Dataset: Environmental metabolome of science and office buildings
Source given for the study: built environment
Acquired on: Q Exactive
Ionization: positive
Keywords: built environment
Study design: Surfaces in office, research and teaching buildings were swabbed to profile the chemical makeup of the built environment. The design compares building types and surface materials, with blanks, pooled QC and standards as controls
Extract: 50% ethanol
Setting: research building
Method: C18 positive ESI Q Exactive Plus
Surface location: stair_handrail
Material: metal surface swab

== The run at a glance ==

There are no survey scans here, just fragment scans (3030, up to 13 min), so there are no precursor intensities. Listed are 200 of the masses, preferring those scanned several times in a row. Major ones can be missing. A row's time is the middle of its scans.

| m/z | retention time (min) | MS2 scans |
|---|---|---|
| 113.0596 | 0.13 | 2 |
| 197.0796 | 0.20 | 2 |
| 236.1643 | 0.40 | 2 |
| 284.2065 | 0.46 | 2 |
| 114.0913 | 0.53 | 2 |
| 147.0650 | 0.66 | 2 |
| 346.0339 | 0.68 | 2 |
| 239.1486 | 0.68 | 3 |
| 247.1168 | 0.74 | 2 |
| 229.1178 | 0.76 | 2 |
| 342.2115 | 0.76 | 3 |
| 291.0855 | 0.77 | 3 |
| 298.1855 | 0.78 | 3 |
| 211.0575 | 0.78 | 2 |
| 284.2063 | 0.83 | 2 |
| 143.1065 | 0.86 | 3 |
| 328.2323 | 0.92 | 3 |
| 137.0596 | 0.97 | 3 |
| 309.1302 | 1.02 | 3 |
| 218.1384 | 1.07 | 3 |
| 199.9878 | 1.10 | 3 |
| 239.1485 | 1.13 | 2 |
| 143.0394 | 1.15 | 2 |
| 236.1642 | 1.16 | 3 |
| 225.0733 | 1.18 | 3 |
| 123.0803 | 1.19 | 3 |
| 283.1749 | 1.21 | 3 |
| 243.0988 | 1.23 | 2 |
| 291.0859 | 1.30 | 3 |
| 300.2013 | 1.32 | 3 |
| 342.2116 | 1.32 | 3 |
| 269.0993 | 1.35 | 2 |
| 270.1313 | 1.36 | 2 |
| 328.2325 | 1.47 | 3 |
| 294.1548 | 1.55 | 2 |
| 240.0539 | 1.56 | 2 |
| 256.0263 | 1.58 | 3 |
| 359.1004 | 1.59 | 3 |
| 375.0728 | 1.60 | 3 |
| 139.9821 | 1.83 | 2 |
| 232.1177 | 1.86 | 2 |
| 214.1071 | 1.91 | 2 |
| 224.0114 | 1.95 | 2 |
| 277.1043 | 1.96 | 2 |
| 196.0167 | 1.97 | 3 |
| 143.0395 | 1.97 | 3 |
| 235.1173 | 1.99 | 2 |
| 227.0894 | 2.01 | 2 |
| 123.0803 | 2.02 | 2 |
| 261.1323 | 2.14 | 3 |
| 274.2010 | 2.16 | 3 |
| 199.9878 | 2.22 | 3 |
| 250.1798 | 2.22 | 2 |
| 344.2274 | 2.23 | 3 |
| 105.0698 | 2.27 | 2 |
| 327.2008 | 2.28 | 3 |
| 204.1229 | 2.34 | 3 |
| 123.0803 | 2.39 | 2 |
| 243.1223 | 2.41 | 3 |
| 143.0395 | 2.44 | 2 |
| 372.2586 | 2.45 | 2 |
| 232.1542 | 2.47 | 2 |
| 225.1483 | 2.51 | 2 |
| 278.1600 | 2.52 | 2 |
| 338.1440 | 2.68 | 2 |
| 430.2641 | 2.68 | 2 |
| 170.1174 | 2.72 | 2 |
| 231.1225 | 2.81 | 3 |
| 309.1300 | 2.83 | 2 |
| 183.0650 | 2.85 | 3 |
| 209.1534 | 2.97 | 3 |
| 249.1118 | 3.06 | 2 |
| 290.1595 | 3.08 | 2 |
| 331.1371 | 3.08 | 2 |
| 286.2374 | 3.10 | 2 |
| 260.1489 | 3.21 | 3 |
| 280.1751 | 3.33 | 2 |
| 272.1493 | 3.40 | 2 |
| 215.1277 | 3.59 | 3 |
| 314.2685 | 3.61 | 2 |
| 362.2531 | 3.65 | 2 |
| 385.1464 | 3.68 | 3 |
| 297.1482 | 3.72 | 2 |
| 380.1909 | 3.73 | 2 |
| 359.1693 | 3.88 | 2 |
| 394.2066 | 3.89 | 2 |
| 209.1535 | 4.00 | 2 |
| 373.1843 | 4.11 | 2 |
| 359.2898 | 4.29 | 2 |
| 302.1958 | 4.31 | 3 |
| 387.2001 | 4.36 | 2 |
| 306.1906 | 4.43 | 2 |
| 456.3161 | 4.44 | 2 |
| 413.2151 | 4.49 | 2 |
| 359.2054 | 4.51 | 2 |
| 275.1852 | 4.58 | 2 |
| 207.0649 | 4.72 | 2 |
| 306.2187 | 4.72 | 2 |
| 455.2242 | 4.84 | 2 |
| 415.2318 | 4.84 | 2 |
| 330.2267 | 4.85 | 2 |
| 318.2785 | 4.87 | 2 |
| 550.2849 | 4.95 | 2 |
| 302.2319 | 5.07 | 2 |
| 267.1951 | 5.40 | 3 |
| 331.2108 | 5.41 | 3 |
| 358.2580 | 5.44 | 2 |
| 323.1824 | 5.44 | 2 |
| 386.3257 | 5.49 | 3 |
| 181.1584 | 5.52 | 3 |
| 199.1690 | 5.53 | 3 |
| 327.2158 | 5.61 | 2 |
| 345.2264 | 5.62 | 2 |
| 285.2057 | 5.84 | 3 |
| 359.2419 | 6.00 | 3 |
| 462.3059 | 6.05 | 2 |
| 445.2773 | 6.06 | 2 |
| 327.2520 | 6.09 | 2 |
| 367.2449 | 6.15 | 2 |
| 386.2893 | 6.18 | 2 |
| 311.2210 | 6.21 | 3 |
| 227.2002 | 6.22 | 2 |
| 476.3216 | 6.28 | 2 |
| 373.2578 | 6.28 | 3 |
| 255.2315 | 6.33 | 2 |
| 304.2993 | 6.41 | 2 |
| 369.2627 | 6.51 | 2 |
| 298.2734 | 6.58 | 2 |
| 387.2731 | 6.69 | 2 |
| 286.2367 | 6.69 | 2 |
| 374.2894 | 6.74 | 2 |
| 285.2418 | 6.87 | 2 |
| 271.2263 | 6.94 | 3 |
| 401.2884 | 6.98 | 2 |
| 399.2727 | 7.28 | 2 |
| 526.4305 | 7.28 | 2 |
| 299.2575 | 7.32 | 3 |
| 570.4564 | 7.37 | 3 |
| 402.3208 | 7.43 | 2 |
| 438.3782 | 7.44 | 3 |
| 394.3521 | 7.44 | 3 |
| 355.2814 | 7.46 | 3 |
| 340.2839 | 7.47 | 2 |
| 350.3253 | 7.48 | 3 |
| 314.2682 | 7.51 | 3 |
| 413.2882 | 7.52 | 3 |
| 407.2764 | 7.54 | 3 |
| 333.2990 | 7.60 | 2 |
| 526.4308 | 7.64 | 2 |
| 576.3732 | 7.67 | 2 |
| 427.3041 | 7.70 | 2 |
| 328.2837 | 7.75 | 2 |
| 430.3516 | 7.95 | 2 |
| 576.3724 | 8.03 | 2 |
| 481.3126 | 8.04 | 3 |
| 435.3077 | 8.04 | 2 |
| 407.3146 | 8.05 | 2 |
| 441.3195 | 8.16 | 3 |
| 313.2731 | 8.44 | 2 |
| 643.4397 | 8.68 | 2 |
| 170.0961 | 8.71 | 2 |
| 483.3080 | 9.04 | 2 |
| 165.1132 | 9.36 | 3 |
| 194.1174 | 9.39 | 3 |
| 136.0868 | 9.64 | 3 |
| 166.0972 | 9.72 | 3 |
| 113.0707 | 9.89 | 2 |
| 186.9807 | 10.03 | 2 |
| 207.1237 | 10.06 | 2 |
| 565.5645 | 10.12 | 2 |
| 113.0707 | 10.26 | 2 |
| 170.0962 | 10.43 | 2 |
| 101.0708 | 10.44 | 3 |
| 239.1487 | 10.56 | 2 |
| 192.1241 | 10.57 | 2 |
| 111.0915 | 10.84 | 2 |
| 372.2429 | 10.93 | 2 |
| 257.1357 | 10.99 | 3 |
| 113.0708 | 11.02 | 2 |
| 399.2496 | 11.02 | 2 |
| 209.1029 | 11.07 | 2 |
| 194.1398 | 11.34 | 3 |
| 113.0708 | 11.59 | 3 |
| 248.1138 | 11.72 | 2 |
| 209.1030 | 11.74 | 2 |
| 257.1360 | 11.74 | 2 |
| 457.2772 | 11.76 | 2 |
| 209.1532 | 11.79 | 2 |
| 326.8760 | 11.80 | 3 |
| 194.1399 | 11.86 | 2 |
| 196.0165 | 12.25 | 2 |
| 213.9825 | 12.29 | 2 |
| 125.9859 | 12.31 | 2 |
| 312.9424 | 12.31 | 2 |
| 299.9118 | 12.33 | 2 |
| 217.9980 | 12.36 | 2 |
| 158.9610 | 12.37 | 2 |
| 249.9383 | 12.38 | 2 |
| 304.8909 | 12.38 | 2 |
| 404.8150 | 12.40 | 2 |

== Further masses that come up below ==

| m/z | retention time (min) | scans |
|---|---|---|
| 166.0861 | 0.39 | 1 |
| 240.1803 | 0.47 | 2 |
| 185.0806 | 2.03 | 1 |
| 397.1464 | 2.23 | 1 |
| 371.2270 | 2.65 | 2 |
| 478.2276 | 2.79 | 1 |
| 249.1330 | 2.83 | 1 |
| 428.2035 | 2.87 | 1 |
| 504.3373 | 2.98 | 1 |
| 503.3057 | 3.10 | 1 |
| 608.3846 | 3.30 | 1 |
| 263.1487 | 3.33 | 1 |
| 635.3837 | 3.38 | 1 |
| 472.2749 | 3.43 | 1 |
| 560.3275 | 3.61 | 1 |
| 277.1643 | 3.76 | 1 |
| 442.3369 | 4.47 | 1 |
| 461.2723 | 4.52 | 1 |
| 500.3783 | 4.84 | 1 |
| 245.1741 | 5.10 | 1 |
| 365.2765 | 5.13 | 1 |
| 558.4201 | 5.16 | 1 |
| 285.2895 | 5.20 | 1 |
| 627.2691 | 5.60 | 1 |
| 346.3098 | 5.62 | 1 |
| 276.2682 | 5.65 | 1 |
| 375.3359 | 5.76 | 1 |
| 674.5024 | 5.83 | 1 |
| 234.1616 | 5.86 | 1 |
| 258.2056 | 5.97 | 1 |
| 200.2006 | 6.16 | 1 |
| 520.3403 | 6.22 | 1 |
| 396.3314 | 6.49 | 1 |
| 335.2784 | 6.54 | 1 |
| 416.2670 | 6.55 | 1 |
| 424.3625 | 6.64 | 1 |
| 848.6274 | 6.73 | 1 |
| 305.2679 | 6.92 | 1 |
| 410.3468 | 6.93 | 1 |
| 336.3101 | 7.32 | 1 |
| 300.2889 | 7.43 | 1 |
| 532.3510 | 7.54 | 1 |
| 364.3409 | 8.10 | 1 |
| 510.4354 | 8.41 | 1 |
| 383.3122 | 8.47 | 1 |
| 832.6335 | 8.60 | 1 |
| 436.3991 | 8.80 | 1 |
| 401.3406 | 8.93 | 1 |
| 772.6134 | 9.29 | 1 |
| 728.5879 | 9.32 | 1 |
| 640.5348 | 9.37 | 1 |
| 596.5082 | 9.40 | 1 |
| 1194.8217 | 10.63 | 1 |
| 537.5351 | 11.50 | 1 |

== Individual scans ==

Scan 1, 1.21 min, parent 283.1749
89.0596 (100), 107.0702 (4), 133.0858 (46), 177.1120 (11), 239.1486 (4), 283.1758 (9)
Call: Neutral formula C12H26O7 ([M+H]+); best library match Hexaethylene glycol, SMILES OCCOCCOCCOCCOCCOCCO.
Fragment ions: m/z 89.0596 C4H9O2+ (C8H18O5 lost); m/z 133.0858 C6H13O3+ (C6H14O4 lost); m/z 177.1120 C8H17O4+ (C4H10O3 lost); m/z 239.1486 C10H23O6+ (C2H4O lost); m/z 283.1758 C12H27O7+ (precursor)

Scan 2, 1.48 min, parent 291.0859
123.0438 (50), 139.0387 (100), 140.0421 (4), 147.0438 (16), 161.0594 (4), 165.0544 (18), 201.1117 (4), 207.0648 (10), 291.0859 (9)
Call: Neutral formula C15H14O6 ([M+H]+); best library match epicatechin, SMILES C1c2c(O)cc(O)cc2OC(c2ccc(O)c(O)c2)C1O. The spectrum does not separate it from 3`,4,4`,5,7-Pentahydroxyflavan (Oc1cc(O)c2c(c1)OC(c1ccc(O)c(O)c1)CC2O).
Fragment ions: m/z 123.0438 C7H7O2+ (C8H8O4 lost); m/z 139.0387 C7H7O3+ (C8H8O3 lost); m/z 147.0438 C9H7O2+ (C6H8O4 lost); m/z 161.0594 C10H9O2+ (C5H6O4 lost); m/z 165.0544 C9H9O3+ (C6H6O3 lost); m/z 207.0648 C11H11O4+ (C4H4O2 lost); m/z 291.0859 C15H15O6+ (precursor)

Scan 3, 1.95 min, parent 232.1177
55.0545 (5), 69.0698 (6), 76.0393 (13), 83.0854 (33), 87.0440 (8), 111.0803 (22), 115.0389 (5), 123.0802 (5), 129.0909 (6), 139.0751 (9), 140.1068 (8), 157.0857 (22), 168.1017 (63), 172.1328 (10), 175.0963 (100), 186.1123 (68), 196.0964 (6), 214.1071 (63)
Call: Suberyl glycine, C10H17NO5, [M+H]+, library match (level 2). SMILES O=C(O)CCCCCCC(O)=NCC(=O)O.
Fragment ions: m/z 55.0545 C4H7+ (C6H11NO5 lost); m/z 69.0698 C5H9+ (C5H9NO5 lost); m/z 76.0393 C2H6NO2+ (C8H12O3 lost); m/z 83.0854 C6H11+ (C4H7NO5 lost); m/z 111.0803 C7H11O+ (C3H7NO4 lost); m/z 123.0802 C8H11O+ (C2H7NO4 lost); m/z 129.0909 C7H13O2+ (C3H5NO3 lost); m/z 139.0751 C8H11O2+ (C2H7NO3 lost); m/z 140.1068 C8H14NO+ (C2H4O4 lost); m/z 157.0857 C8H13O3+ (C2H5NO2 lost); m/z 168.1017 C9H14NO2+ (CH2O2 + H2O lost); m/z 175.0963 C8H15O4+ (C2H3NO lost); m/z 186.1123 C9H16NO3+ (CH2O2 lost); m/z 196.0964 C10H14NO3+ (2 H2O lost); m/z 214.1071 C10H16NO4+ (H2O lost)

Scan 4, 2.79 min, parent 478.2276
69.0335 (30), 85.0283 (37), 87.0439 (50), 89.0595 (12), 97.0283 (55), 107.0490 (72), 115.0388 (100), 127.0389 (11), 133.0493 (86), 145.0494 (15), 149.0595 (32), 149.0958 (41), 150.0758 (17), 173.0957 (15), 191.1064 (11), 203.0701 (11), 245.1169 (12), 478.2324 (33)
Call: Level 2: C21H32O11 | [M+NH4]+ | CC(CCc1ccc(O)cc1)OC1OC(COC2OCC(O)(CO)C2O)C(O)C(O)C1O A positional isomer or stereoisomer could give the same spectrum.
Fragment ions: m/z 69.0335 C4H5O+; m/z 85.0283 C4H5O2+; m/z 87.0439 C4H7O2+; m/z 97.0283 C5H5O2+; m/z 107.0490 C7H7O+; m/z 115.0388 C5H7O3+; m/z 127.0389 C6H7O3+; m/z 133.0493 C5H9O4+; m/z 145.0494 C6H9O4+; m/z 149.0595 C9H9O2+; m/z 149.0958 C10H13O+; m/z 150.0758 C5H12NO4+; m/z 173.0957 C12H13O+; m/z 191.1064 C12H15O2+; m/z 203.0701 C12H11O3+; m/z 245.1169 C15H17O3+; m/z 478.2324 C21H36NO11+ (precursor)

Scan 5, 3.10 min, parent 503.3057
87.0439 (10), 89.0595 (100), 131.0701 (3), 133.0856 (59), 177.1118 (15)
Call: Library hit: undecaethylene glycol; C22H46O12; [M+H]+; O(CCO)CCOCCOCCOCCOCCOCCOCCOCCOCCOCCO. Stereochemistry is not determined.
Fragment ions: m/z 87.0439 C4H7O2+; m/z 89.0595 C4H9O2+; m/z 131.0701 C6H11O3+; m/z 133.0856 C6H13O3+; m/z 177.1118 C8H17O4+

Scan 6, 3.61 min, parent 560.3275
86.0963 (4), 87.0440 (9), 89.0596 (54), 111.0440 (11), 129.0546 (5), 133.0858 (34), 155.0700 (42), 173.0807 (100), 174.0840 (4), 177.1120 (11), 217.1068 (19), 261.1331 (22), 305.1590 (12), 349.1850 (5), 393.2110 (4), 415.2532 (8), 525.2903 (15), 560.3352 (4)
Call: Tentatively O=C(O)CCCCC(=O)OCCOCCOCCOCCOCCOCCOCCOCCOCCO or a related isomer (C24H46O13, [M+NH4]+).
Possible structures for C24H46O13 [M+NH4]+ (probability): O=C(O)CCCCC(=O)OCCOCCOCCOCCOCCOCCOCCOCCOCCO: 0.41; other: 0.59
Fragment ions: m/z 87.0440 C4H7O2+; m/z 89.0596 C4H9O2+; m/z 111.0440 C6H7O2+; m/z 129.0546 C6H9O3+; m/z 133.0858 C6H13O3+; m/z 155.0700 C8H11O3+; m/z 173.0807 C8H13O4+; m/z 177.1120 C8H17O4+; m/z 217.1068 C10H17O5+; m/z 261.1331 C12H21O6+; m/z 305.1590 C14H25O7+; m/z 415.2532 C18H39O10+ (C6H11NO3 lost); m/z 525.2903 C24H45O12+ (H2O + NH3 lost)

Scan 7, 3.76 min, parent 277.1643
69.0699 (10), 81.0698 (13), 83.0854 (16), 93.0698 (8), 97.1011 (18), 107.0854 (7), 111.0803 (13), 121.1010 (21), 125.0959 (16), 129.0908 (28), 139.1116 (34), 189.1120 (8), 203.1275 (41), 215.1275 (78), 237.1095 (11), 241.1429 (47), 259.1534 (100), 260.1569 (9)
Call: Probably MG 10:1;O2, C13H24O6, as [M+H]+.
Fragment ions: m/z 69.0699 C5H9+; m/z 81.0698 C6H9+ (C7H16O6 lost); m/z 83.0854 C6H11+ (C7H14O6 lost); m/z 93.0698 C7H9+; m/z 97.1011 C7H13+ (C6H12O6 lost); m/z 107.0854 C8H11+; m/z 111.0803 C7H11O+ (C6H14O5 lost); m/z 121.1010 C9H13+; m/z 125.0959 C8H13O+ (C5H12O5 lost); m/z 129.0908 C7H13O2+ (C6H12O4 lost); m/z 139.1116 C9H15O+ (C4H10O5 lost); m/z 189.1120 C9H17O4+ (C4H8O2 lost); m/z 203.1275 C10H19O4+ (C3H6O2 lost); m/z 215.1275 C11H19O4+ (C2H6O2 lost); m/z 241.1429 C13H21O4+ (2 H2O lost); m/z 259.1534 C13H23O5+ (H2O lost)

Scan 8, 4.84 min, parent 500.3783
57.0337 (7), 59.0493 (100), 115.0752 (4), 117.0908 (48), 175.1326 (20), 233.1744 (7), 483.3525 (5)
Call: Likely PPG (8), CC(O)COC(C)COC(C)COC(C)COC(C)COC(C)COC(C)COC(C)CO (C24H50O9, [M+NH4]+). Likely class: Organooxygen compounds.
Possible structures for C24H50O9 [M+NH4]+ (probability): PPG (8), CC(O)COC(C)COC(C)COC(C)COC(C)COC(C)COC(C)COC(C)CO: 0.72; CC(O)COC(C)COC(C)COC(C)COCC(C)OCC(C)OCC(C)OCC(C)O: 0.06; other: 0.22
Fragment ions: m/z 57.0337 C3H5O+; m/z 59.0493 C3H7O+; m/z 117.0908 C6H13O2+; m/z 175.1326 C9H19O3+; m/z 233.1744 C12H25O4+; m/z 483.3525 C24H51O9+ (NH3 lost)

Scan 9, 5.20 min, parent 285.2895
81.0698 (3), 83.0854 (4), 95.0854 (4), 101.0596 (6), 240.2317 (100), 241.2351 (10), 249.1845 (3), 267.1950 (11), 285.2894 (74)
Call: [M+H]+ of C17H36N2O; probably N-[3-(Dimethylamino)propyl]dodecanamide, CCCCCCCCCCCC(=O)NCCCN(C)C or a near isomer.
Fragment ions: m/z 240.2317 C15H30NO+ (C2H7N lost); m/z 285.2894 C17H37N2O+ (precursor)

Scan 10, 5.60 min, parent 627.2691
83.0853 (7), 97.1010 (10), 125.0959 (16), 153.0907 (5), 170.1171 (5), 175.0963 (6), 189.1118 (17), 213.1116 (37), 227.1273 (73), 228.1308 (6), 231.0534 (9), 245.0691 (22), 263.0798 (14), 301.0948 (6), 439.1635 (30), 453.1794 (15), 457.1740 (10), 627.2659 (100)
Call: Likely Coumarin 314, CCOC(=O)c1cc2cc3c4c(c2oc1=O)CCCN4CCC3 (C18H19NO4, [2M+H]+). This ion alone may not settle the call.
Fragment ions: m/z 83.0853 C6H11+; m/z 97.1010 C7H13+; m/z 125.0959 C8H13O+; m/z 153.0907 C9H13O2+; m/z 170.1171 C9H16NO2+; m/z 175.0963 C8H15O4+; m/z 189.1118 C9H17O4+; m/z 213.1116 C11H17O4+; m/z 227.1273 C12H19O4+; m/z 439.1635 C27H23N2O4+ (C9H16O4 lost); m/z 453.1794 C28H25N2O4+ (C8H14O4 lost); m/z 457.1740 C27H25N2O5+ (C9H14O3 lost); m/z 627.2659 C36H39N2O8+ (precursor)

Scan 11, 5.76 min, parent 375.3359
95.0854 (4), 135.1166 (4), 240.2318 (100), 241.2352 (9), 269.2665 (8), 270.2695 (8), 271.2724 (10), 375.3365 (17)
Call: [M]+ of C24H43N2O; probably benzyl-[3-(dodecanoylamino)propyl]-dimethylazanium, CCCCCCCCCCCC(=O)NCCC[N+](C)(C)Cc1ccccc1 or a near isomer.
Fragment ions: m/z 240.2318 C15H30NO+ (C9H13N lost); m/z 375.3365 C24H43N2O+ (precursor)

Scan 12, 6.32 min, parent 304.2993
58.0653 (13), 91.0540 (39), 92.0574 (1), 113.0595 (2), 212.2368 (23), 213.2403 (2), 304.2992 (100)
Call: [M]+ of C21H38N: Benzododecinium, CCCCCCCCCCCC[N+](C)(C)Cc1ccccc1, or an isomer much like it. Likely class: Benzene and substituted derivatives.
Fragment ions: m/z 58.0653 C3H8N+; m/z 91.0540 C7H7+; m/z 212.2368 C14H30N+ (C7H8 lost); m/z 304.2992 C21H38N+ (precursor)

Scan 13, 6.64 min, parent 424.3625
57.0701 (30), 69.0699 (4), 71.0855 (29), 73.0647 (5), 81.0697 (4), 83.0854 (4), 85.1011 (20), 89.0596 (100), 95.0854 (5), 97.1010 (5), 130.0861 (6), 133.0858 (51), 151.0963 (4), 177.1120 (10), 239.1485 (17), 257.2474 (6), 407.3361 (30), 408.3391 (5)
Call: Tentatively Laureth-5, CCCCCCCCCCCCOCCOCCOCCOCCOCCO or a related isomer (C22H46O6, [M+NH4]+). Likely class: Organooxygen compounds.
Fragment ions: m/z 57.0701 C4H9+; m/z 69.0699 C5H9+; m/z 71.0855 C5H11+; m/z 73.0647 C4H9O+; m/z 81.0697 C6H9+; m/z 85.1011 C6H13+; m/z 95.0854 C7H11+; m/z 97.1010 C7H13+; m/z 151.0963 C6H15O4+; m/z 239.1485 C10H23O6+ (C12H27N lost); m/z 407.3361 C22H47O6+ (NH3 lost)

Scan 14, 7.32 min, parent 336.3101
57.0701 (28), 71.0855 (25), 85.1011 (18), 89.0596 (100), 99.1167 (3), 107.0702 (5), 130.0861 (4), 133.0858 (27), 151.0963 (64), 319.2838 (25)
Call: Tentatively Triethylene Glycol Monododecyl Ether, CCCCCCCCCCCCOCCOCCOCCO or a related isomer (C18H38O4, [M+NH4]+).
Fragment ions: m/z 57.0701 C4H9+; m/z 71.0855 C5H11+; m/z 85.1011 C6H13+; m/z 107.0702 C4H11O3+; m/z 151.0963 C6H15O4+ (C12H27N lost); m/z 319.2838 C18H39O4+ (NH3 lost)

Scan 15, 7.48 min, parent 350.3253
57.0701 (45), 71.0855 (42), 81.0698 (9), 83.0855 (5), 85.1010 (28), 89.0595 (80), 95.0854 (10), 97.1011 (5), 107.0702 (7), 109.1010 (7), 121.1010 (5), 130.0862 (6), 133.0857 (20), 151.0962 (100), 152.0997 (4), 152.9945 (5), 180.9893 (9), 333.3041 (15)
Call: Tentatively 2-[2-(2-tridecoxyethoxy)ethoxy]ethanol, CCCCCCCCCCCCCOCCOCCOCCO or a related isomer (C19H40O4, [M+NH4]+). Likely class: Organooxygen compounds.
Fragment ions: m/z 57.0701 C4H9+; m/z 71.0855 C5H11+; m/z 81.0698 C6H9+; m/z 83.0855 C6H11+; m/z 85.1010 C6H13+; m/z 95.0854 C7H11+; m/z 97.1011 C7H13+; m/z 107.0702 C4H11O3+; m/z 109.1010 C8H13+; m/z 121.1010 C9H13+; m/z 151.0962 C6H15O4+ (C13H29N lost)

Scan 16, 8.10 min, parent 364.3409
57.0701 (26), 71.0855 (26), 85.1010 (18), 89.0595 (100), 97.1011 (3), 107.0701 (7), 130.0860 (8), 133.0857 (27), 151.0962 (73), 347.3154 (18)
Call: Tentatively 2-[2-(2-tetradecoxyethoxy)ethoxy]ethanol, CCCCCCCCCCCCCCOCCOCCOCCO or a related isomer (C20H42O4, [M+NH4]+).
Fragment ions: m/z 57.0701 C4H9+; m/z 71.0855 C5H11+; m/z 85.1010 C6H13+; m/z 107.0701 C4H11O3+; m/z 151.0962 C6H15O4+; m/z 347.3154 C20H43O4+ (NH3 lost)

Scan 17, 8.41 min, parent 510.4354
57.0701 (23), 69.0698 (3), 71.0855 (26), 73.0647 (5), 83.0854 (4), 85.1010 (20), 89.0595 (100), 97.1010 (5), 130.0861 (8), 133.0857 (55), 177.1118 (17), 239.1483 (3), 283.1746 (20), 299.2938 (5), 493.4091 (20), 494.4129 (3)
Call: Tentatively CCCCCCCCCCCCCCCOCCOCCOCCOCCOCCOCCO or a related isomer (C27H56O7, [M+NH4]+).
Fragment ions: m/z 57.0701 C4H9+; m/z 71.0855 C5H11+; m/z 73.0647 C4H9O+; m/z 83.0854 C6H11+; m/z 85.1010 C6H13+; m/z 97.1010 C7H13+; m/z 283.1746 C12H27O7+; m/z 493.4091 C27H57O7+ (NH3 lost)

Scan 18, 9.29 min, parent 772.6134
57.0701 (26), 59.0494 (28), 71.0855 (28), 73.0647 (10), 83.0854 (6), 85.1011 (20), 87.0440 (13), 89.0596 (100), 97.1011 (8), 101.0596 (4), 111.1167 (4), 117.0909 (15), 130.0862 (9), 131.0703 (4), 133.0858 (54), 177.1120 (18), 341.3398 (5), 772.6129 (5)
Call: Tentatively CCCCCCCCCCCCCCCCCCOCCOCCOCCOCCOCCOCCOCCOCCOCCOCCOCCO or a related isomer (C40H82O12, [M+NH4]+). Likely class: Organooxygen compounds.
Fragment ions: m/z 57.0701 C4H9+; m/z 59.0494 C3H7O+; m/z 71.0855 C5H11+; m/z 73.0647 C4H9O+; m/z 83.0854 C6H11+; m/z 85.1011 C6H13+; m/z 87.0440 C4H7O2+; m/z 89.0596 C4H9O2+; m/z 97.1011 C7H13+; m/z 101.0596 C5H9O2+; m/z 117.0909 C6H13O2+; m/z 131.0703 C6H11O3+; m/z 133.0858 C6H13O3+; m/z 177.1120 C8H17O4+; m/z 341.3398 C22H45O2+; m/z 772.6129 C40H86NO12+ (precursor)

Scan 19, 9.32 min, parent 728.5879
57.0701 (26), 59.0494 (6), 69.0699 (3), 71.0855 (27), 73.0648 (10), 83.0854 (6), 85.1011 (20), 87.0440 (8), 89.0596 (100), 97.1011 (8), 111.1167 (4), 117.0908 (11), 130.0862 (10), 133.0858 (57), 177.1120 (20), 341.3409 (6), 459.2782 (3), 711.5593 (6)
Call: Tentatively CCCCCCCCCCCCCCCCCCOCCOCCOCCOCCOCCOCCOCCOCCOCCOCCO or a related isomer (C38H78O11, [M+NH4]+).
Fragment ions: m/z 57.0701 C4H9+; m/z 59.0494 C3H7O+; m/z 71.0855 C5H11+; m/z 73.0648 C4H9O+; m/z 83.0854 C6H11+; m/z 85.1011 C6H13+; m/z 87.0440 C4H7O2+; m/z 97.1011 C7H13+; m/z 117.0908 C6H13O2+; m/z 341.3409 C22H45O2+; m/z 711.5593 C38H79O11+ (NH3 lost)

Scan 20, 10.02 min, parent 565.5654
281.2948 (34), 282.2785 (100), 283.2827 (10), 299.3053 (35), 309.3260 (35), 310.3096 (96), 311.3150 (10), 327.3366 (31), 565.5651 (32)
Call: [M+H]+ of C36H72N2O2; probably N-[2-(hexadecanoylamino)ethyl]octadecanamide, CCCCCCCCCCCCCCCCCC(=O)NCCNC(=O)CCCCCCCCCCCCCCC or a near isomer. Likely class: Fatty Acyls.
Fragment ions: m/z 281.2948 C18H37N2+; m/z 282.2785 C18H36NO+; m/z 299.3053 C18H39N2O+; m/z 309.3260 C20H41N2+; m/z 310.3096 C20H40NO+; m/z 327.3366 C20H43N2O+; m/z 565.5651 C36H73N2O2+ (precursor)

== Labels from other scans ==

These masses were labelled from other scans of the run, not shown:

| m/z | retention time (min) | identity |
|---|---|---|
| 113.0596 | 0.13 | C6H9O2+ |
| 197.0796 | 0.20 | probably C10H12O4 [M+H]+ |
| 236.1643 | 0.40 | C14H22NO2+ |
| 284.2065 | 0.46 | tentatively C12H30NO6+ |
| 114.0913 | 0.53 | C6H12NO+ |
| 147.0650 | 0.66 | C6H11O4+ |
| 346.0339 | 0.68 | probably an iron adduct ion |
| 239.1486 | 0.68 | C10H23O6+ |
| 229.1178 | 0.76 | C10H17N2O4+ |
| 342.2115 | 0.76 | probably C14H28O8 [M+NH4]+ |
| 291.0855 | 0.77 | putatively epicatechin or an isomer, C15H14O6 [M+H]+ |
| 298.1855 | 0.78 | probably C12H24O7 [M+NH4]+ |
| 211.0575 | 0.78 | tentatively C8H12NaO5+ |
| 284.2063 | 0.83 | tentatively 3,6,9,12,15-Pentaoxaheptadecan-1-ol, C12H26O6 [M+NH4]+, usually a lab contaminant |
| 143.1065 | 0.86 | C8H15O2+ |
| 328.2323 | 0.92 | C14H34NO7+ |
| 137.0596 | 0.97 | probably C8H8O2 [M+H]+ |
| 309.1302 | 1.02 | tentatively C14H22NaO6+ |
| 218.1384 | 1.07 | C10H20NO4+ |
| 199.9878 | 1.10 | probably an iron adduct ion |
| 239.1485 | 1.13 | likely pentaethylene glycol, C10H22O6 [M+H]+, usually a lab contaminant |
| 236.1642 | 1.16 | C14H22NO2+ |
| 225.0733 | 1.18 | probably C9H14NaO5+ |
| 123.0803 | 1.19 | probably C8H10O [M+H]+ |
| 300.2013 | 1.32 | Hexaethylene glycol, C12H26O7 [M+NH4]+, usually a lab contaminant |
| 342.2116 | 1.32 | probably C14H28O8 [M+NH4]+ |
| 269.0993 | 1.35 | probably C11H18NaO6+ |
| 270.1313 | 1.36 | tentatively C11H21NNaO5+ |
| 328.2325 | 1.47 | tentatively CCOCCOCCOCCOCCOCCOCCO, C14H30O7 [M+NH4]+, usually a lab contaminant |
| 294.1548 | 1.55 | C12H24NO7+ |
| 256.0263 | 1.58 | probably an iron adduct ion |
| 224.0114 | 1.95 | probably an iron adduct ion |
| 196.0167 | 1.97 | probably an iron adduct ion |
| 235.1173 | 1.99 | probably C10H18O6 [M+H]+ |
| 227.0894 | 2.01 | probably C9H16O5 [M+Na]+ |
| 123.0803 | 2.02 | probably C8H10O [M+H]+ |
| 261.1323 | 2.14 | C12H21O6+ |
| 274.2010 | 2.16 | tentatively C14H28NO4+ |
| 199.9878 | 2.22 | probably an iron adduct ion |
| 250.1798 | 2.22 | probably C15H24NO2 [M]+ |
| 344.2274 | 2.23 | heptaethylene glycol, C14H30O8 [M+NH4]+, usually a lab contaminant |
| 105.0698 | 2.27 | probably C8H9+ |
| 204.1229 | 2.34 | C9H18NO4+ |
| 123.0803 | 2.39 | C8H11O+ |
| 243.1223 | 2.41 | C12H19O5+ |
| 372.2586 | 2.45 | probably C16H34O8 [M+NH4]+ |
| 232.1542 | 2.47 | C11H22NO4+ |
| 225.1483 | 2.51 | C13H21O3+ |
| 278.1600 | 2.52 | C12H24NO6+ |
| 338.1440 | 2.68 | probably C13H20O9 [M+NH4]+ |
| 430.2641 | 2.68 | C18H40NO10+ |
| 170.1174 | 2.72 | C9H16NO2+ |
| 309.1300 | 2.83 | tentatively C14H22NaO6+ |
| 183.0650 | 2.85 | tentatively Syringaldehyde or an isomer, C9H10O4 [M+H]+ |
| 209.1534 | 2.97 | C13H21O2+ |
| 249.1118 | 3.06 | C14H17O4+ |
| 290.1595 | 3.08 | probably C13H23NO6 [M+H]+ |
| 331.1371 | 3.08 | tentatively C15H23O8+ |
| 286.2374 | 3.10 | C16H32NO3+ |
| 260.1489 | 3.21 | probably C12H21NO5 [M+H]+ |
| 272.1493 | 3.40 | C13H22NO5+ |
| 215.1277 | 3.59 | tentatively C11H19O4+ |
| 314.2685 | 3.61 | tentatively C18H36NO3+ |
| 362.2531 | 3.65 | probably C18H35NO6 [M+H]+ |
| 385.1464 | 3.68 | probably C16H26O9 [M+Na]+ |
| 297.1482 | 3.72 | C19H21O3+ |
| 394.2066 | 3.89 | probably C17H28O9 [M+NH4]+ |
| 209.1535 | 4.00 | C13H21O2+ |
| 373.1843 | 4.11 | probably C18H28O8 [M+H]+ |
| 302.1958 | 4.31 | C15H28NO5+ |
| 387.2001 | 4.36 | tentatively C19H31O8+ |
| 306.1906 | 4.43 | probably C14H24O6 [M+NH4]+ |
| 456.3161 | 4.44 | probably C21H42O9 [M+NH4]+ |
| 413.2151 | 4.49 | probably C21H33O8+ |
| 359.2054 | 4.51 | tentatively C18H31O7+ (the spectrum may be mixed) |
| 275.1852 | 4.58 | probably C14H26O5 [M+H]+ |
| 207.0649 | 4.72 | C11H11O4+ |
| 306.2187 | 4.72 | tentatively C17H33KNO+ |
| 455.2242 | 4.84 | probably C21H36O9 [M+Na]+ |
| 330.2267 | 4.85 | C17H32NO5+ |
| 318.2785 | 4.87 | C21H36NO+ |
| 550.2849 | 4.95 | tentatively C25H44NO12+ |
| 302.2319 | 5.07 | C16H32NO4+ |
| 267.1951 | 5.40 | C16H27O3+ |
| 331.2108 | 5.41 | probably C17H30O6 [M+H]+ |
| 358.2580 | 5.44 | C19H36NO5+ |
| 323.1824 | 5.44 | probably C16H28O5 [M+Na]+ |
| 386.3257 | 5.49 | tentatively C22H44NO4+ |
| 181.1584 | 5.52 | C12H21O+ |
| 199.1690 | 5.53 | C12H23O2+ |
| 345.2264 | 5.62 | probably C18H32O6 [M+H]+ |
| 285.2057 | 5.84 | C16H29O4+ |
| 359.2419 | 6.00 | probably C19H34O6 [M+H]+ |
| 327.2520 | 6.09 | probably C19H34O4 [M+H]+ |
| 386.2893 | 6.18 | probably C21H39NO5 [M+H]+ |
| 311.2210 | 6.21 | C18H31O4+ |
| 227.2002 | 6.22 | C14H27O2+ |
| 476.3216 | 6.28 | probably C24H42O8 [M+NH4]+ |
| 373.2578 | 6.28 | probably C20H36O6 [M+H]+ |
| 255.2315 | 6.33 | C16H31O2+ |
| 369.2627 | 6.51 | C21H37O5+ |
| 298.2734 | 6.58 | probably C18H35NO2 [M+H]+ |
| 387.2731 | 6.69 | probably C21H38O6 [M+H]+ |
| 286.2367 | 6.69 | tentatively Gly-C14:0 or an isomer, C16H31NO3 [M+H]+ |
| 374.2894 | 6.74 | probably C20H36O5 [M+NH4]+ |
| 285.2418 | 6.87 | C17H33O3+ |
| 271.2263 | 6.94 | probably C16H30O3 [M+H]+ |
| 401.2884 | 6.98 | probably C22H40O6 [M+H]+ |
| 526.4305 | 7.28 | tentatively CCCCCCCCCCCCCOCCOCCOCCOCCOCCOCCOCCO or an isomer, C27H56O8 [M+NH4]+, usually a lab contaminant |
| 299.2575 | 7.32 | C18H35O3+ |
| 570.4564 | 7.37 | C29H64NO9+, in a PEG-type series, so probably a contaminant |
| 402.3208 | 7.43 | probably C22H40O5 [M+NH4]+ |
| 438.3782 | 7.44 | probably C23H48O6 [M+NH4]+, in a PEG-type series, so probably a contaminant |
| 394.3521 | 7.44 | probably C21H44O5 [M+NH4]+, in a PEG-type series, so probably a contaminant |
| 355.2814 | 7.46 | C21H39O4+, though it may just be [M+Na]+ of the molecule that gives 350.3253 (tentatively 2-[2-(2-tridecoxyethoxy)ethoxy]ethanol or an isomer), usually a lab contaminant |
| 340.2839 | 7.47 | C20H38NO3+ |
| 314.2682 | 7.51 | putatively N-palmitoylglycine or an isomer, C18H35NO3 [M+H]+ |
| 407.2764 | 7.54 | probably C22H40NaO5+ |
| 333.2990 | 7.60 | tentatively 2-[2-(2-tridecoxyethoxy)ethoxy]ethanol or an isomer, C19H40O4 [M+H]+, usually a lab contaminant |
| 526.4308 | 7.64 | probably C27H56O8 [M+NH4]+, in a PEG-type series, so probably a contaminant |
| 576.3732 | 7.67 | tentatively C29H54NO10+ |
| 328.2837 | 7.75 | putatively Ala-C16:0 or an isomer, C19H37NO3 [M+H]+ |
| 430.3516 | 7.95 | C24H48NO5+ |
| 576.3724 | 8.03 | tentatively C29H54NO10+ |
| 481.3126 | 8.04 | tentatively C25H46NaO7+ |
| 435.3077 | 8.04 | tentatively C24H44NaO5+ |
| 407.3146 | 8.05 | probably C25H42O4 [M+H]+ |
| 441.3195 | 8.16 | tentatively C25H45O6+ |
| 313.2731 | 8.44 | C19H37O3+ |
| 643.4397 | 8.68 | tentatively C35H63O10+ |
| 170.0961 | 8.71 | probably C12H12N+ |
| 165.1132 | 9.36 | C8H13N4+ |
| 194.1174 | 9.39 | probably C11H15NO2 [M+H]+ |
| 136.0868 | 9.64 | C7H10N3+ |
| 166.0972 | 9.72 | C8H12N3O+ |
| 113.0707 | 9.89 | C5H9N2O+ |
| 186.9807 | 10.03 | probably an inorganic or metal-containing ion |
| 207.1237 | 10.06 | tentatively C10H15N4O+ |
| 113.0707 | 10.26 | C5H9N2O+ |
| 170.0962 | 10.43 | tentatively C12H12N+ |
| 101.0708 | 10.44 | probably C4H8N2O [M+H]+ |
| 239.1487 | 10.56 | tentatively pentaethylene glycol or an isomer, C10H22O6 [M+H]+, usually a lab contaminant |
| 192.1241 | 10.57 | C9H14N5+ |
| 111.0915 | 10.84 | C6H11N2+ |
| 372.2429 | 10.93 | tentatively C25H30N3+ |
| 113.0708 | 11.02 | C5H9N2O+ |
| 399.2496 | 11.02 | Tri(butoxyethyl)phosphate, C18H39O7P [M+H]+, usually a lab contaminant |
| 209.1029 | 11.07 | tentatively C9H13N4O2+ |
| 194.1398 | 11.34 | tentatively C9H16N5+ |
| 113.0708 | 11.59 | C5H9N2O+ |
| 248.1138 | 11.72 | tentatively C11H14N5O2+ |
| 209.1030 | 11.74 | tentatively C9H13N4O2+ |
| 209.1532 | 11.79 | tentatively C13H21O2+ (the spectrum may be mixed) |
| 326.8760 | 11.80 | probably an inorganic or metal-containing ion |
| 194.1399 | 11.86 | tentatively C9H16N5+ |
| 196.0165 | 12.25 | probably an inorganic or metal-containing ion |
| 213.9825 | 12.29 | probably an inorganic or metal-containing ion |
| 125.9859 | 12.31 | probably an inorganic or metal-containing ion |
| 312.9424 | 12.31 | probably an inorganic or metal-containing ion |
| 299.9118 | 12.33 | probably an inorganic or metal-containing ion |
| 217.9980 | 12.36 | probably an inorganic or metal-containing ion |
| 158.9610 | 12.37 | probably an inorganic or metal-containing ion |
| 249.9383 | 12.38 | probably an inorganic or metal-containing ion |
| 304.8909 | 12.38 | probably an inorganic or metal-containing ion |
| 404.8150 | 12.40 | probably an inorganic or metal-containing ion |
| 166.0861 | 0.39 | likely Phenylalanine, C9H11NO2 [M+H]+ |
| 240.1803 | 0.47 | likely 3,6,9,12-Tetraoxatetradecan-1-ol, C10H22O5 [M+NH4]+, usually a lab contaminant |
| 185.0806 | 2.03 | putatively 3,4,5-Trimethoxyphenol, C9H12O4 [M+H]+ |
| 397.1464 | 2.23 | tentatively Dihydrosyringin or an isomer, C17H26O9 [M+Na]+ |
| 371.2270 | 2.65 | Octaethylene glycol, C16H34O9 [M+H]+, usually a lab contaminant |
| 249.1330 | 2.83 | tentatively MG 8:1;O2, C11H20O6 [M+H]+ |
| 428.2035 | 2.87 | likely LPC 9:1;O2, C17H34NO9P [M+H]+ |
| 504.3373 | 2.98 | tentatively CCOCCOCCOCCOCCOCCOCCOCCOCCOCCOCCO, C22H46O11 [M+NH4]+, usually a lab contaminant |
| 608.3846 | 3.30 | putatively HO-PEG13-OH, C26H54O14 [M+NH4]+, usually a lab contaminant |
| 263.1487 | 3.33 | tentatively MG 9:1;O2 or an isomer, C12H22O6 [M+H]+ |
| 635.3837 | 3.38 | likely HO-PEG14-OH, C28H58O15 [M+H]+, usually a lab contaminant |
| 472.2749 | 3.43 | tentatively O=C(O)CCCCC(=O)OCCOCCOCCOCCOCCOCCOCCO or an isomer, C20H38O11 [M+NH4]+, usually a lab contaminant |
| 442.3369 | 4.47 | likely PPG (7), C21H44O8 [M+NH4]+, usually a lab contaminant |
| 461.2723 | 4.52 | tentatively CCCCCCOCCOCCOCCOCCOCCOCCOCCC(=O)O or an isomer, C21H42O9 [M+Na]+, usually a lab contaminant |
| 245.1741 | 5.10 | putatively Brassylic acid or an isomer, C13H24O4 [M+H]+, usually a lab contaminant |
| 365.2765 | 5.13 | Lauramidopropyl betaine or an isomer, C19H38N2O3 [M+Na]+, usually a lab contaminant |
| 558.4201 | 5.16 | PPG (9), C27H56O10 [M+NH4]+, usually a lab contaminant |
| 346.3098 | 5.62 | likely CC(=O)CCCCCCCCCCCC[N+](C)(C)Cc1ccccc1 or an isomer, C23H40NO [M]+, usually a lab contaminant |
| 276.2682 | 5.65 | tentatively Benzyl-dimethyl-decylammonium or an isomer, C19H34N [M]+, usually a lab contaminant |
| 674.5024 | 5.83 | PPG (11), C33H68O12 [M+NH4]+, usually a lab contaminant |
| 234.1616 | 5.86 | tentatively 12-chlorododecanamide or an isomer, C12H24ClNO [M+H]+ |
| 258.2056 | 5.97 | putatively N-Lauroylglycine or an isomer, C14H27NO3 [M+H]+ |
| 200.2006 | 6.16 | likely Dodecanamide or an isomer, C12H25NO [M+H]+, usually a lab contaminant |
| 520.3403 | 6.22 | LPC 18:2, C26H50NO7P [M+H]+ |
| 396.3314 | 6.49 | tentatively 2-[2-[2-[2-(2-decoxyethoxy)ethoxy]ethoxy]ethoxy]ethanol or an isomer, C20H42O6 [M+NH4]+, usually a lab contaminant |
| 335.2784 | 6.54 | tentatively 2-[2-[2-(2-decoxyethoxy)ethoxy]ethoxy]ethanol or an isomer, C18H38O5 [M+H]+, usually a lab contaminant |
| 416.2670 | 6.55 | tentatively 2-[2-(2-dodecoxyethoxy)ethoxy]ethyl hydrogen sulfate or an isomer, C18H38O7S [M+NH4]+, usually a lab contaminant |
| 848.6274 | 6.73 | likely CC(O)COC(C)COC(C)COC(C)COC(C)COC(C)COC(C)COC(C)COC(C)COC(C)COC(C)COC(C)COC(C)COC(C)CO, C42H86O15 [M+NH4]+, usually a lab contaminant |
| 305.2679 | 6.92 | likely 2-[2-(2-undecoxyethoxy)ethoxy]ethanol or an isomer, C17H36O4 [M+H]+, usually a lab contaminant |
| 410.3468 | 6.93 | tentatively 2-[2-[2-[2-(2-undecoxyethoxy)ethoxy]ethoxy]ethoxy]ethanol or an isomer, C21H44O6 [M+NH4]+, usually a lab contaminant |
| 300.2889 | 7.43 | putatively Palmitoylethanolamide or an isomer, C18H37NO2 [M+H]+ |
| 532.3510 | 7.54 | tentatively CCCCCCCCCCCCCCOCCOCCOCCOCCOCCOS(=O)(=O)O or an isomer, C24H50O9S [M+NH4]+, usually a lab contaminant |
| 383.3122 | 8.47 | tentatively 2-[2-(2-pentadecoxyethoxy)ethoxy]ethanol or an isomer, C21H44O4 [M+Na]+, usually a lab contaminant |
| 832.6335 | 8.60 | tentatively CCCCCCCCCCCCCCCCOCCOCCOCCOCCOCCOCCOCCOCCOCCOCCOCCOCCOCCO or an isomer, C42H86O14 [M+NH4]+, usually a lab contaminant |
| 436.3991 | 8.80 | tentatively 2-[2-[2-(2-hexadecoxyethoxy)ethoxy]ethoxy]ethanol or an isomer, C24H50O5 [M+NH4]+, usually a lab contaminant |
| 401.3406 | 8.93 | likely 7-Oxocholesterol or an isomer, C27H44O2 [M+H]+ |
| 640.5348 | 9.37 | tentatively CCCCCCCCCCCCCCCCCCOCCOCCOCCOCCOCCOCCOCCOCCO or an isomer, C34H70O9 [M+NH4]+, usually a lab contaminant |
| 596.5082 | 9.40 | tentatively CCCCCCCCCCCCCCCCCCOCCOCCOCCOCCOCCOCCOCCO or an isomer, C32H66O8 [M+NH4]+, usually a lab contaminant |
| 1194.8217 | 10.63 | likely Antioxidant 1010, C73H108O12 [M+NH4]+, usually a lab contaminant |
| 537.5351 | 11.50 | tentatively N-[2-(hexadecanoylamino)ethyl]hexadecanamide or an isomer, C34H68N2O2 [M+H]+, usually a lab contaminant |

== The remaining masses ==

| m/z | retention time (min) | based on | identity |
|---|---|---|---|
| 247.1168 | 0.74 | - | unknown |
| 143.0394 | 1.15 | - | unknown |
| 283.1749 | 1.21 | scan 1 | putatively Hexaethylene glycol, C12H26O7 [M+H]+, usually a lab contaminant |
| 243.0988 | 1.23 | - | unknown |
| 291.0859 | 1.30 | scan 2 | putatively epicatechin or an isomer, C15H14O6 [M+H]+ |
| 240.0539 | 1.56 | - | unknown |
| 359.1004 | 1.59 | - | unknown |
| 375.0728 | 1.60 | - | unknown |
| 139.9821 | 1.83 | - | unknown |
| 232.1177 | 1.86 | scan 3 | putatively Suberyl glycine, C10H17NO5 [M+H]+ |
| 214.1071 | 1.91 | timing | probably [M+H-H2O]+ of the molecule that gives 232.1177 (putatively Suberyl glycine) |
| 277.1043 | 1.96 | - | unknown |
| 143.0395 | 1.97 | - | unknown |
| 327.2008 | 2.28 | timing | probably [M+H]+ of the molecule that gives 344.2274 (heptaethylene glycol), usually a lab contaminant |
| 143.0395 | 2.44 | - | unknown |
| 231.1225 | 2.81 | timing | probably [M+H-H2O]+ of the molecule that gives 249.1330 (tentatively MG 8:1;O2) |
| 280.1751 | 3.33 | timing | probably [M+NH4]+ of the molecule that gives 263.1487 (tentatively MG 9:1;O2 or an isomer) |
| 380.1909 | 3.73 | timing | probably [M+NH4]+ of the molecule that gives 385.1464 (C16H26O9) |
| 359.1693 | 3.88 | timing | probably [M+H-H2O]+ of the molecule that gives 394.2066 (C17H28O9) |
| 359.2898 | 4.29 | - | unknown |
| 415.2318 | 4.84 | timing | probably [M+H-H2O]+ of the molecule that gives 455.2242 (C21H36O9) |
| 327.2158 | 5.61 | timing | probably [M+H-H2O]+ of the molecule that gives 345.2264 (C18H32O6) |
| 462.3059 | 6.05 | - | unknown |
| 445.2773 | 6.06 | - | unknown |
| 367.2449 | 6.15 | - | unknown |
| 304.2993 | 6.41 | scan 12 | Benzododecinium or an isomer, C21H38N [M]+, usually a lab contaminant |
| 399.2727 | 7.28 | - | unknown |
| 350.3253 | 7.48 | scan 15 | tentatively 2-[2-(2-tridecoxyethoxy)ethoxy]ethanol or an isomer, C19H40O4 [M+NH4]+, usually a lab contaminant |
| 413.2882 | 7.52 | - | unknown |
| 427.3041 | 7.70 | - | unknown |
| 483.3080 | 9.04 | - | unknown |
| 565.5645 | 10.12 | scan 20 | likely N-[2-(hexadecanoylamino)ethyl]octadecanamide or an isomer, C36H72N2O2 [M+H]+, usually a lab contaminant |
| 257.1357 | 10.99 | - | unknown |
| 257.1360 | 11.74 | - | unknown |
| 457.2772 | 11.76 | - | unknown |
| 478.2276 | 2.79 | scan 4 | putatively CC(CCc1ccc(O)cc1)OC1OC(COC2OCC(O)(CO)C2O)C(O)C(O)C1O or an isomer, C21H32O11 [M+NH4]+ |
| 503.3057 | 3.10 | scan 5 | putatively undecaethylene glycol, C22H46O12 [M+H]+, usually a lab contaminant |
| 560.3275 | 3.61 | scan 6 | tentatively O=C(O)CCCCC(=O)OCCOCCOCCOCCOCCOCCOCCOCCOCCO or an isomer, C24H46O13 [M+NH4]+, usually a lab contaminant |
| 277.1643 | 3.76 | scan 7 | likely MG 10:1;O2, C13H24O6 [M+H]+ |
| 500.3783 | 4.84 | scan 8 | likely PPG (8), C24H50O9 [M+NH4]+, usually a lab contaminant |
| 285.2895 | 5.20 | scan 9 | likely N-[3-(Dimethylamino)propyl]dodecanamide or an isomer, C17H36N2O [M+H]+, usually a lab contaminant |
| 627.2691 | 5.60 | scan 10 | likely Coumarin 314, C18H19NO4 [2M+H]+, usually a lab contaminant |
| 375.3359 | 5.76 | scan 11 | likely benzyl-[3-(dodecanoylamino)propyl]-dimethylazanium or an isomer, C24H43N2O [M]+, usually a lab contaminant |
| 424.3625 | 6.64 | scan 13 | tentatively Laureth-5 or an isomer, C22H46O6 [M+NH4]+, usually a lab contaminant |
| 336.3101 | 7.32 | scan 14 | tentatively Triethylene Glycol Monododecyl Ether or an isomer, C18H38O4 [M+NH4]+, usually a lab contaminant |
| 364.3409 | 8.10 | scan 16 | tentatively 2-[2-(2-tetradecoxyethoxy)ethoxy]ethanol or an isomer, C20H42O4 [M+NH4]+, usually a lab contaminant |
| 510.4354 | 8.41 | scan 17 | tentatively CCCCCCCCCCCCCCCOCCOCCOCCOCCOCCOCCO or an isomer, C27H56O7 [M+NH4]+, usually a lab contaminant |
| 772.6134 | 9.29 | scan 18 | tentatively CCCCCCCCCCCCCCCCCCOCCOCCOCCOCCOCCOCCOCCOCCOCCOCCOCCO or an isomer, C40H82O12 [M+NH4]+, usually a lab contaminant |
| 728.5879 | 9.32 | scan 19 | tentatively CCCCCCCCCCCCCCCCCCOCCOCCOCCOCCOCCOCCOCCOCCOCCOCCO or an isomer, C38H78O11 [M+NH4]+, usually a lab contaminant |

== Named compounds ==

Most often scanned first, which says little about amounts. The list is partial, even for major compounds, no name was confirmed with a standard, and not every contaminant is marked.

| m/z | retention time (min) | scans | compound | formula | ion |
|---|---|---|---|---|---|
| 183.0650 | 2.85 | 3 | tentatively Syringaldehyde or an isomer | C9H10O4 | [M+H]+ |
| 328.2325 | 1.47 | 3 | tentatively CCOCCOCCOCCOCCOCCOCCO, usually a lab contaminant | C14H30O7 | [M+NH4]+ |
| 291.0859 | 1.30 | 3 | putatively epicatechin or an isomer | C15H14O6 | [M+H]+ |
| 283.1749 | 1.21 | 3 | putatively Hexaethylene glycol, usually a lab contaminant | C12H26O7 | [M+H]+ |
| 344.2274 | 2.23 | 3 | heptaethylene glycol, usually a lab contaminant | C14H30O8 | [M+NH4]+ |
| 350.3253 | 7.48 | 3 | tentatively 2-[2-(2-tridecoxyethoxy)ethoxy]ethanol or an isomer, usually a lab contaminant | C19H40O4 | [M+NH4]+ |
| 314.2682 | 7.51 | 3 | putatively N-palmitoylglycine or an isomer | C18H35NO3 | [M+H]+ |
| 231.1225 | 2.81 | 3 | tentatively MG 8:1;O2 | C11H20O6 | probably [M+H-H2O]+ |
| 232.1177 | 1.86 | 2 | putatively Suberyl glycine | C10H17NO5 | [M+H]+ |
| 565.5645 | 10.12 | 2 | likely N-[2-(hexadecanoylamino)ethyl]octadecanamide or an isomer, usually a lab contaminant | C36H72N2O2 | [M+H]+ |
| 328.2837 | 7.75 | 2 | putatively Ala-C16:0 or an isomer | C19H37NO3 | [M+H]+ |
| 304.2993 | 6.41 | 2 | Benzododecinium or an isomer, usually a lab contaminant | C21H38N | [M]+ |
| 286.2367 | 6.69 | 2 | tentatively Gly-C14:0 or an isomer | C16H31NO3 | [M+H]+ |
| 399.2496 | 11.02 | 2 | Tri(butoxyethyl)phosphate, usually a lab contaminant | C18H39O7P | [M+H]+ |
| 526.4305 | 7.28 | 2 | tentatively CCCCCCCCCCCCCOCCOCCOCCOCCOCCOCCOCCO or an isomer, usually a lab contaminant | C27H56O8 | [M+NH4]+ |
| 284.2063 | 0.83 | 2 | tentatively 3,6,9,12,15-Pentaoxaheptadecan-1-ol, usually a lab contaminant | C12H26O6 | [M+NH4]+ |
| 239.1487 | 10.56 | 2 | tentatively pentaethylene glycol or an isomer, usually a lab contaminant | C10H22O6 | [M+H]+ |
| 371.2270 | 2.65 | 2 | Octaethylene glycol, usually a lab contaminant | C16H34O9 | [M+H]+ |
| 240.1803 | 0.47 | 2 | likely 3,6,9,12-Tetraoxatetradecan-1-ol, usually a lab contaminant | C10H22O5 | [M+NH4]+ |
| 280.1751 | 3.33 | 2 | tentatively MG 9:1;O2 or an isomer | C12H22O6 | probably [M+NH4]+ |
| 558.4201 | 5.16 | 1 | PPG (9), usually a lab contaminant | C27H56O10 | [M+NH4]+ |
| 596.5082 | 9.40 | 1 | tentatively CCCCCCCCCCCCCCCCCCOCCOCCOCCOCCOCCOCCOCCO or an isomer, usually a lab contaminant | C32H66O8 | [M+NH4]+ |
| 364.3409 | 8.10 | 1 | tentatively 2-[2-(2-tetradecoxyethoxy)ethoxy]ethanol or an isomer, usually a lab contaminant | C20H42O4 | [M+NH4]+ |
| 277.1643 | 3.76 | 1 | likely MG 10:1;O2 | C13H24O6 | [M+H]+ |
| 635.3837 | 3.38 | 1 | likely HO-PEG14-OH, usually a lab contaminant | C28H58O15 | [M+H]+ |
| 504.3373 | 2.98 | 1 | tentatively CCOCCOCCOCCOCCOCCOCCOCCOCCOCCOCCO, usually a lab contaminant | C22H46O11 | [M+NH4]+ |
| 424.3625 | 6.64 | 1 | tentatively Laureth-5 or an isomer, usually a lab contaminant | C22H46O6 | [M+NH4]+ |
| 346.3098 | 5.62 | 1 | likely CC(=O)CCCCCCCCCCCC[N+](C)(C)Cc1ccccc1 or an isomer, usually a lab contaminant | C23H40NO | [M]+ |
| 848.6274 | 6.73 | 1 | likely CC(O)COC(C)COC(C)COC(C)COC(C)COC(C)COC(C)COC(C)COC(C)COC(C)COC(C)COC(C)COC(C)COC(C)CO, usually a lab contaminant | C42H86O15 | [M+NH4]+ |
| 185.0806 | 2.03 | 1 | putatively 3,4,5-Trimethoxyphenol | C9H12O4 | [M+H]+ |
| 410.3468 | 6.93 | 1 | tentatively 2-[2-[2-[2-(2-undecoxyethoxy)ethoxy]ethoxy]ethoxy]ethanol or an isomer, usually a lab contaminant | C21H44O6 | [M+NH4]+ |
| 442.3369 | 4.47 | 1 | likely PPG (7), usually a lab contaminant | C21H44O8 | [M+NH4]+ |
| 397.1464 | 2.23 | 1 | tentatively Dihydrosyringin or an isomer | C17H26O9 | [M+Na]+ |
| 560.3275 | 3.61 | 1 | tentatively O=C(O)CCCCC(=O)OCCOCCOCCOCCOCCOCCOCCOCCOCCO or an isomer, usually a lab contaminant | C24H46O13 | [M+NH4]+ |
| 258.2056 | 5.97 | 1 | putatively N-Lauroylglycine or an isomer | C14H27NO3 | [M+H]+ |
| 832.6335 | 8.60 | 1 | tentatively CCCCCCCCCCCCCCCCOCCOCCOCCOCCOCCOCCOCCOCCOCCOCCOCCOCCOCCO or an isomer, usually a lab contaminant | C42H86O14 | [M+NH4]+ |
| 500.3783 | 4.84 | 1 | likely PPG (8), usually a lab contaminant | C24H50O9 | [M+NH4]+ |
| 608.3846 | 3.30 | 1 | putatively HO-PEG13-OH, usually a lab contaminant | C26H54O14 | [M+NH4]+ |
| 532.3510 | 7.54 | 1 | tentatively CCCCCCCCCCCCCCOCCOCCOCCOCCOCCOS(=O)(=O)O or an isomer, usually a lab contaminant | C24H50O9S | [M+NH4]+ |
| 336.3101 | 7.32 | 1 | tentatively Triethylene Glycol Monododecyl Ether or an isomer, usually a lab contaminant | C18H38O4 | [M+NH4]+ |
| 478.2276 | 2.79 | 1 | putatively CC(CCc1ccc(O)cc1)OC1OC(COC2OCC(O)(CO)C2O)C(O)C(O)C1O or an isomer | C21H32O11 | [M+NH4]+ |
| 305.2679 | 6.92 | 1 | likely 2-[2-(2-undecoxyethoxy)ethoxy]ethanol or an isomer, usually a lab contaminant | C17H36O4 | [M+H]+ |
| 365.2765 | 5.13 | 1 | Lauramidopropyl betaine or an isomer, usually a lab contaminant | C19H38N2O3 | [M+Na]+ |
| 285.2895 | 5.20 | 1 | likely N-[3-(Dimethylamino)propyl]dodecanamide or an isomer, usually a lab contaminant | C17H36N2O | [M+H]+ |
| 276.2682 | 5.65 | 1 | tentatively Benzyl-dimethyl-decylammonium or an isomer, usually a lab contaminant | C19H34N | [M]+ |
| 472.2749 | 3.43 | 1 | tentatively O=C(O)CCCCC(=O)OCCOCCOCCOCCOCCOCCOCCO or an isomer, usually a lab contaminant | C20H38O11 | [M+NH4]+ |
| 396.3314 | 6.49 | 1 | tentatively 2-[2-[2-[2-(2-decoxyethoxy)ethoxy]ethoxy]ethoxy]ethanol or an isomer, usually a lab contaminant | C20H42O6 | [M+NH4]+ |
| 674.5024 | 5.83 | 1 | PPG (11), usually a lab contaminant | C33H68O12 | [M+NH4]+ |
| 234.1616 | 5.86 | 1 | tentatively 12-chlorododecanamide or an isomer | C12H24ClNO | [M+H]+ |
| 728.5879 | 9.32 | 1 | tentatively CCCCCCCCCCCCCCCCCCOCCOCCOCCOCCOCCOCCOCCOCCOCCOCCO or an isomer, usually a lab contaminant | C38H78O11 | [M+NH4]+ |
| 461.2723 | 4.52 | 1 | tentatively CCCCCCOCCOCCOCCOCCOCCOCCOCCC(=O)O or an isomer, usually a lab contaminant | C21H42O9 | [M+Na]+ |
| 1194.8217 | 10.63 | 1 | likely Antioxidant 1010, usually a lab contaminant | C73H108O12 | [M+NH4]+ |
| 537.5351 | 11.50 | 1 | tentatively N-[2-(hexadecanoylamino)ethyl]hexadecanamide or an isomer, usually a lab contaminant | C34H68N2O2 | [M+H]+ |
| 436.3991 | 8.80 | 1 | tentatively 2-[2-[2-(2-hexadecoxyethoxy)ethoxy]ethoxy]ethanol or an isomer, usually a lab contaminant | C24H50O5 | [M+NH4]+ |
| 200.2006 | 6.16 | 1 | likely Dodecanamide or an isomer, usually a lab contaminant | C12H25NO | [M+H]+ |
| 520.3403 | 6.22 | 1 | LPC 18:2 | C26H50NO7P | [M+H]+ |
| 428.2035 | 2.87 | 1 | likely LPC 9:1;O2 | C17H34NO9P | [M+H]+ |
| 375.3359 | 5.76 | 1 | likely benzyl-[3-(dodecanoylamino)propyl]-dimethylazanium or an isomer, usually a lab contaminant | C24H43N2O | [M]+ |
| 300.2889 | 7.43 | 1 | putatively Palmitoylethanolamide or an isomer | C18H37NO2 | [M+H]+ |
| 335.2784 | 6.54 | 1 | tentatively 2-[2-[2-(2-decoxyethoxy)ethoxy]ethoxy]ethanol or an isomer, usually a lab contaminant | C18H38O5 | [M+H]+ |
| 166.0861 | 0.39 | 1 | likely Phenylalanine | C9H11NO2 | [M+H]+ |
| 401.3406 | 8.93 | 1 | likely 7-Oxocholesterol or an isomer | C27H44O2 | [M+H]+ |
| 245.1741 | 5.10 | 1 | putatively Brassylic acid or an isomer, usually a lab contaminant | C13H24O4 | [M+H]+ |
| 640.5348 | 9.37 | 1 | tentatively CCCCCCCCCCCCCCCCCCOCCOCCOCCOCCOCCOCCOCCOCCO or an isomer, usually a lab contaminant | C34H70O9 | [M+NH4]+ |
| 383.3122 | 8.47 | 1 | tentatively 2-[2-(2-pentadecoxyethoxy)ethoxy]ethanol or an isomer, usually a lab contaminant | C21H44O4 | [M+Na]+ |
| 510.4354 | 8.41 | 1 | tentatively CCCCCCCCCCCCCCCOCCOCCOCCOCCOCCOCCO or an isomer, usually a lab contaminant | C27H56O7 | [M+NH4]+ |
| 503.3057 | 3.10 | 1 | putatively undecaethylene glycol, usually a lab contaminant | C22H46O12 | [M+H]+ |
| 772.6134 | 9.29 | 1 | tentatively CCCCCCCCCCCCCCCCCCOCCOCCOCCOCCOCCOCCOCCOCCOCCOCCOCCO or an isomer, usually a lab contaminant | C40H82O12 | [M+NH4]+ |
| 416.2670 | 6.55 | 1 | tentatively 2-[2-(2-dodecoxyethoxy)ethoxy]ethyl hydrogen sulfate or an isomer, usually a lab contaminant | C18H38O7S | [M+NH4]+ |
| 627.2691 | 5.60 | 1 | likely Coumarin 314, usually a lab contaminant | C18H19NO4 | [2M+H]+ |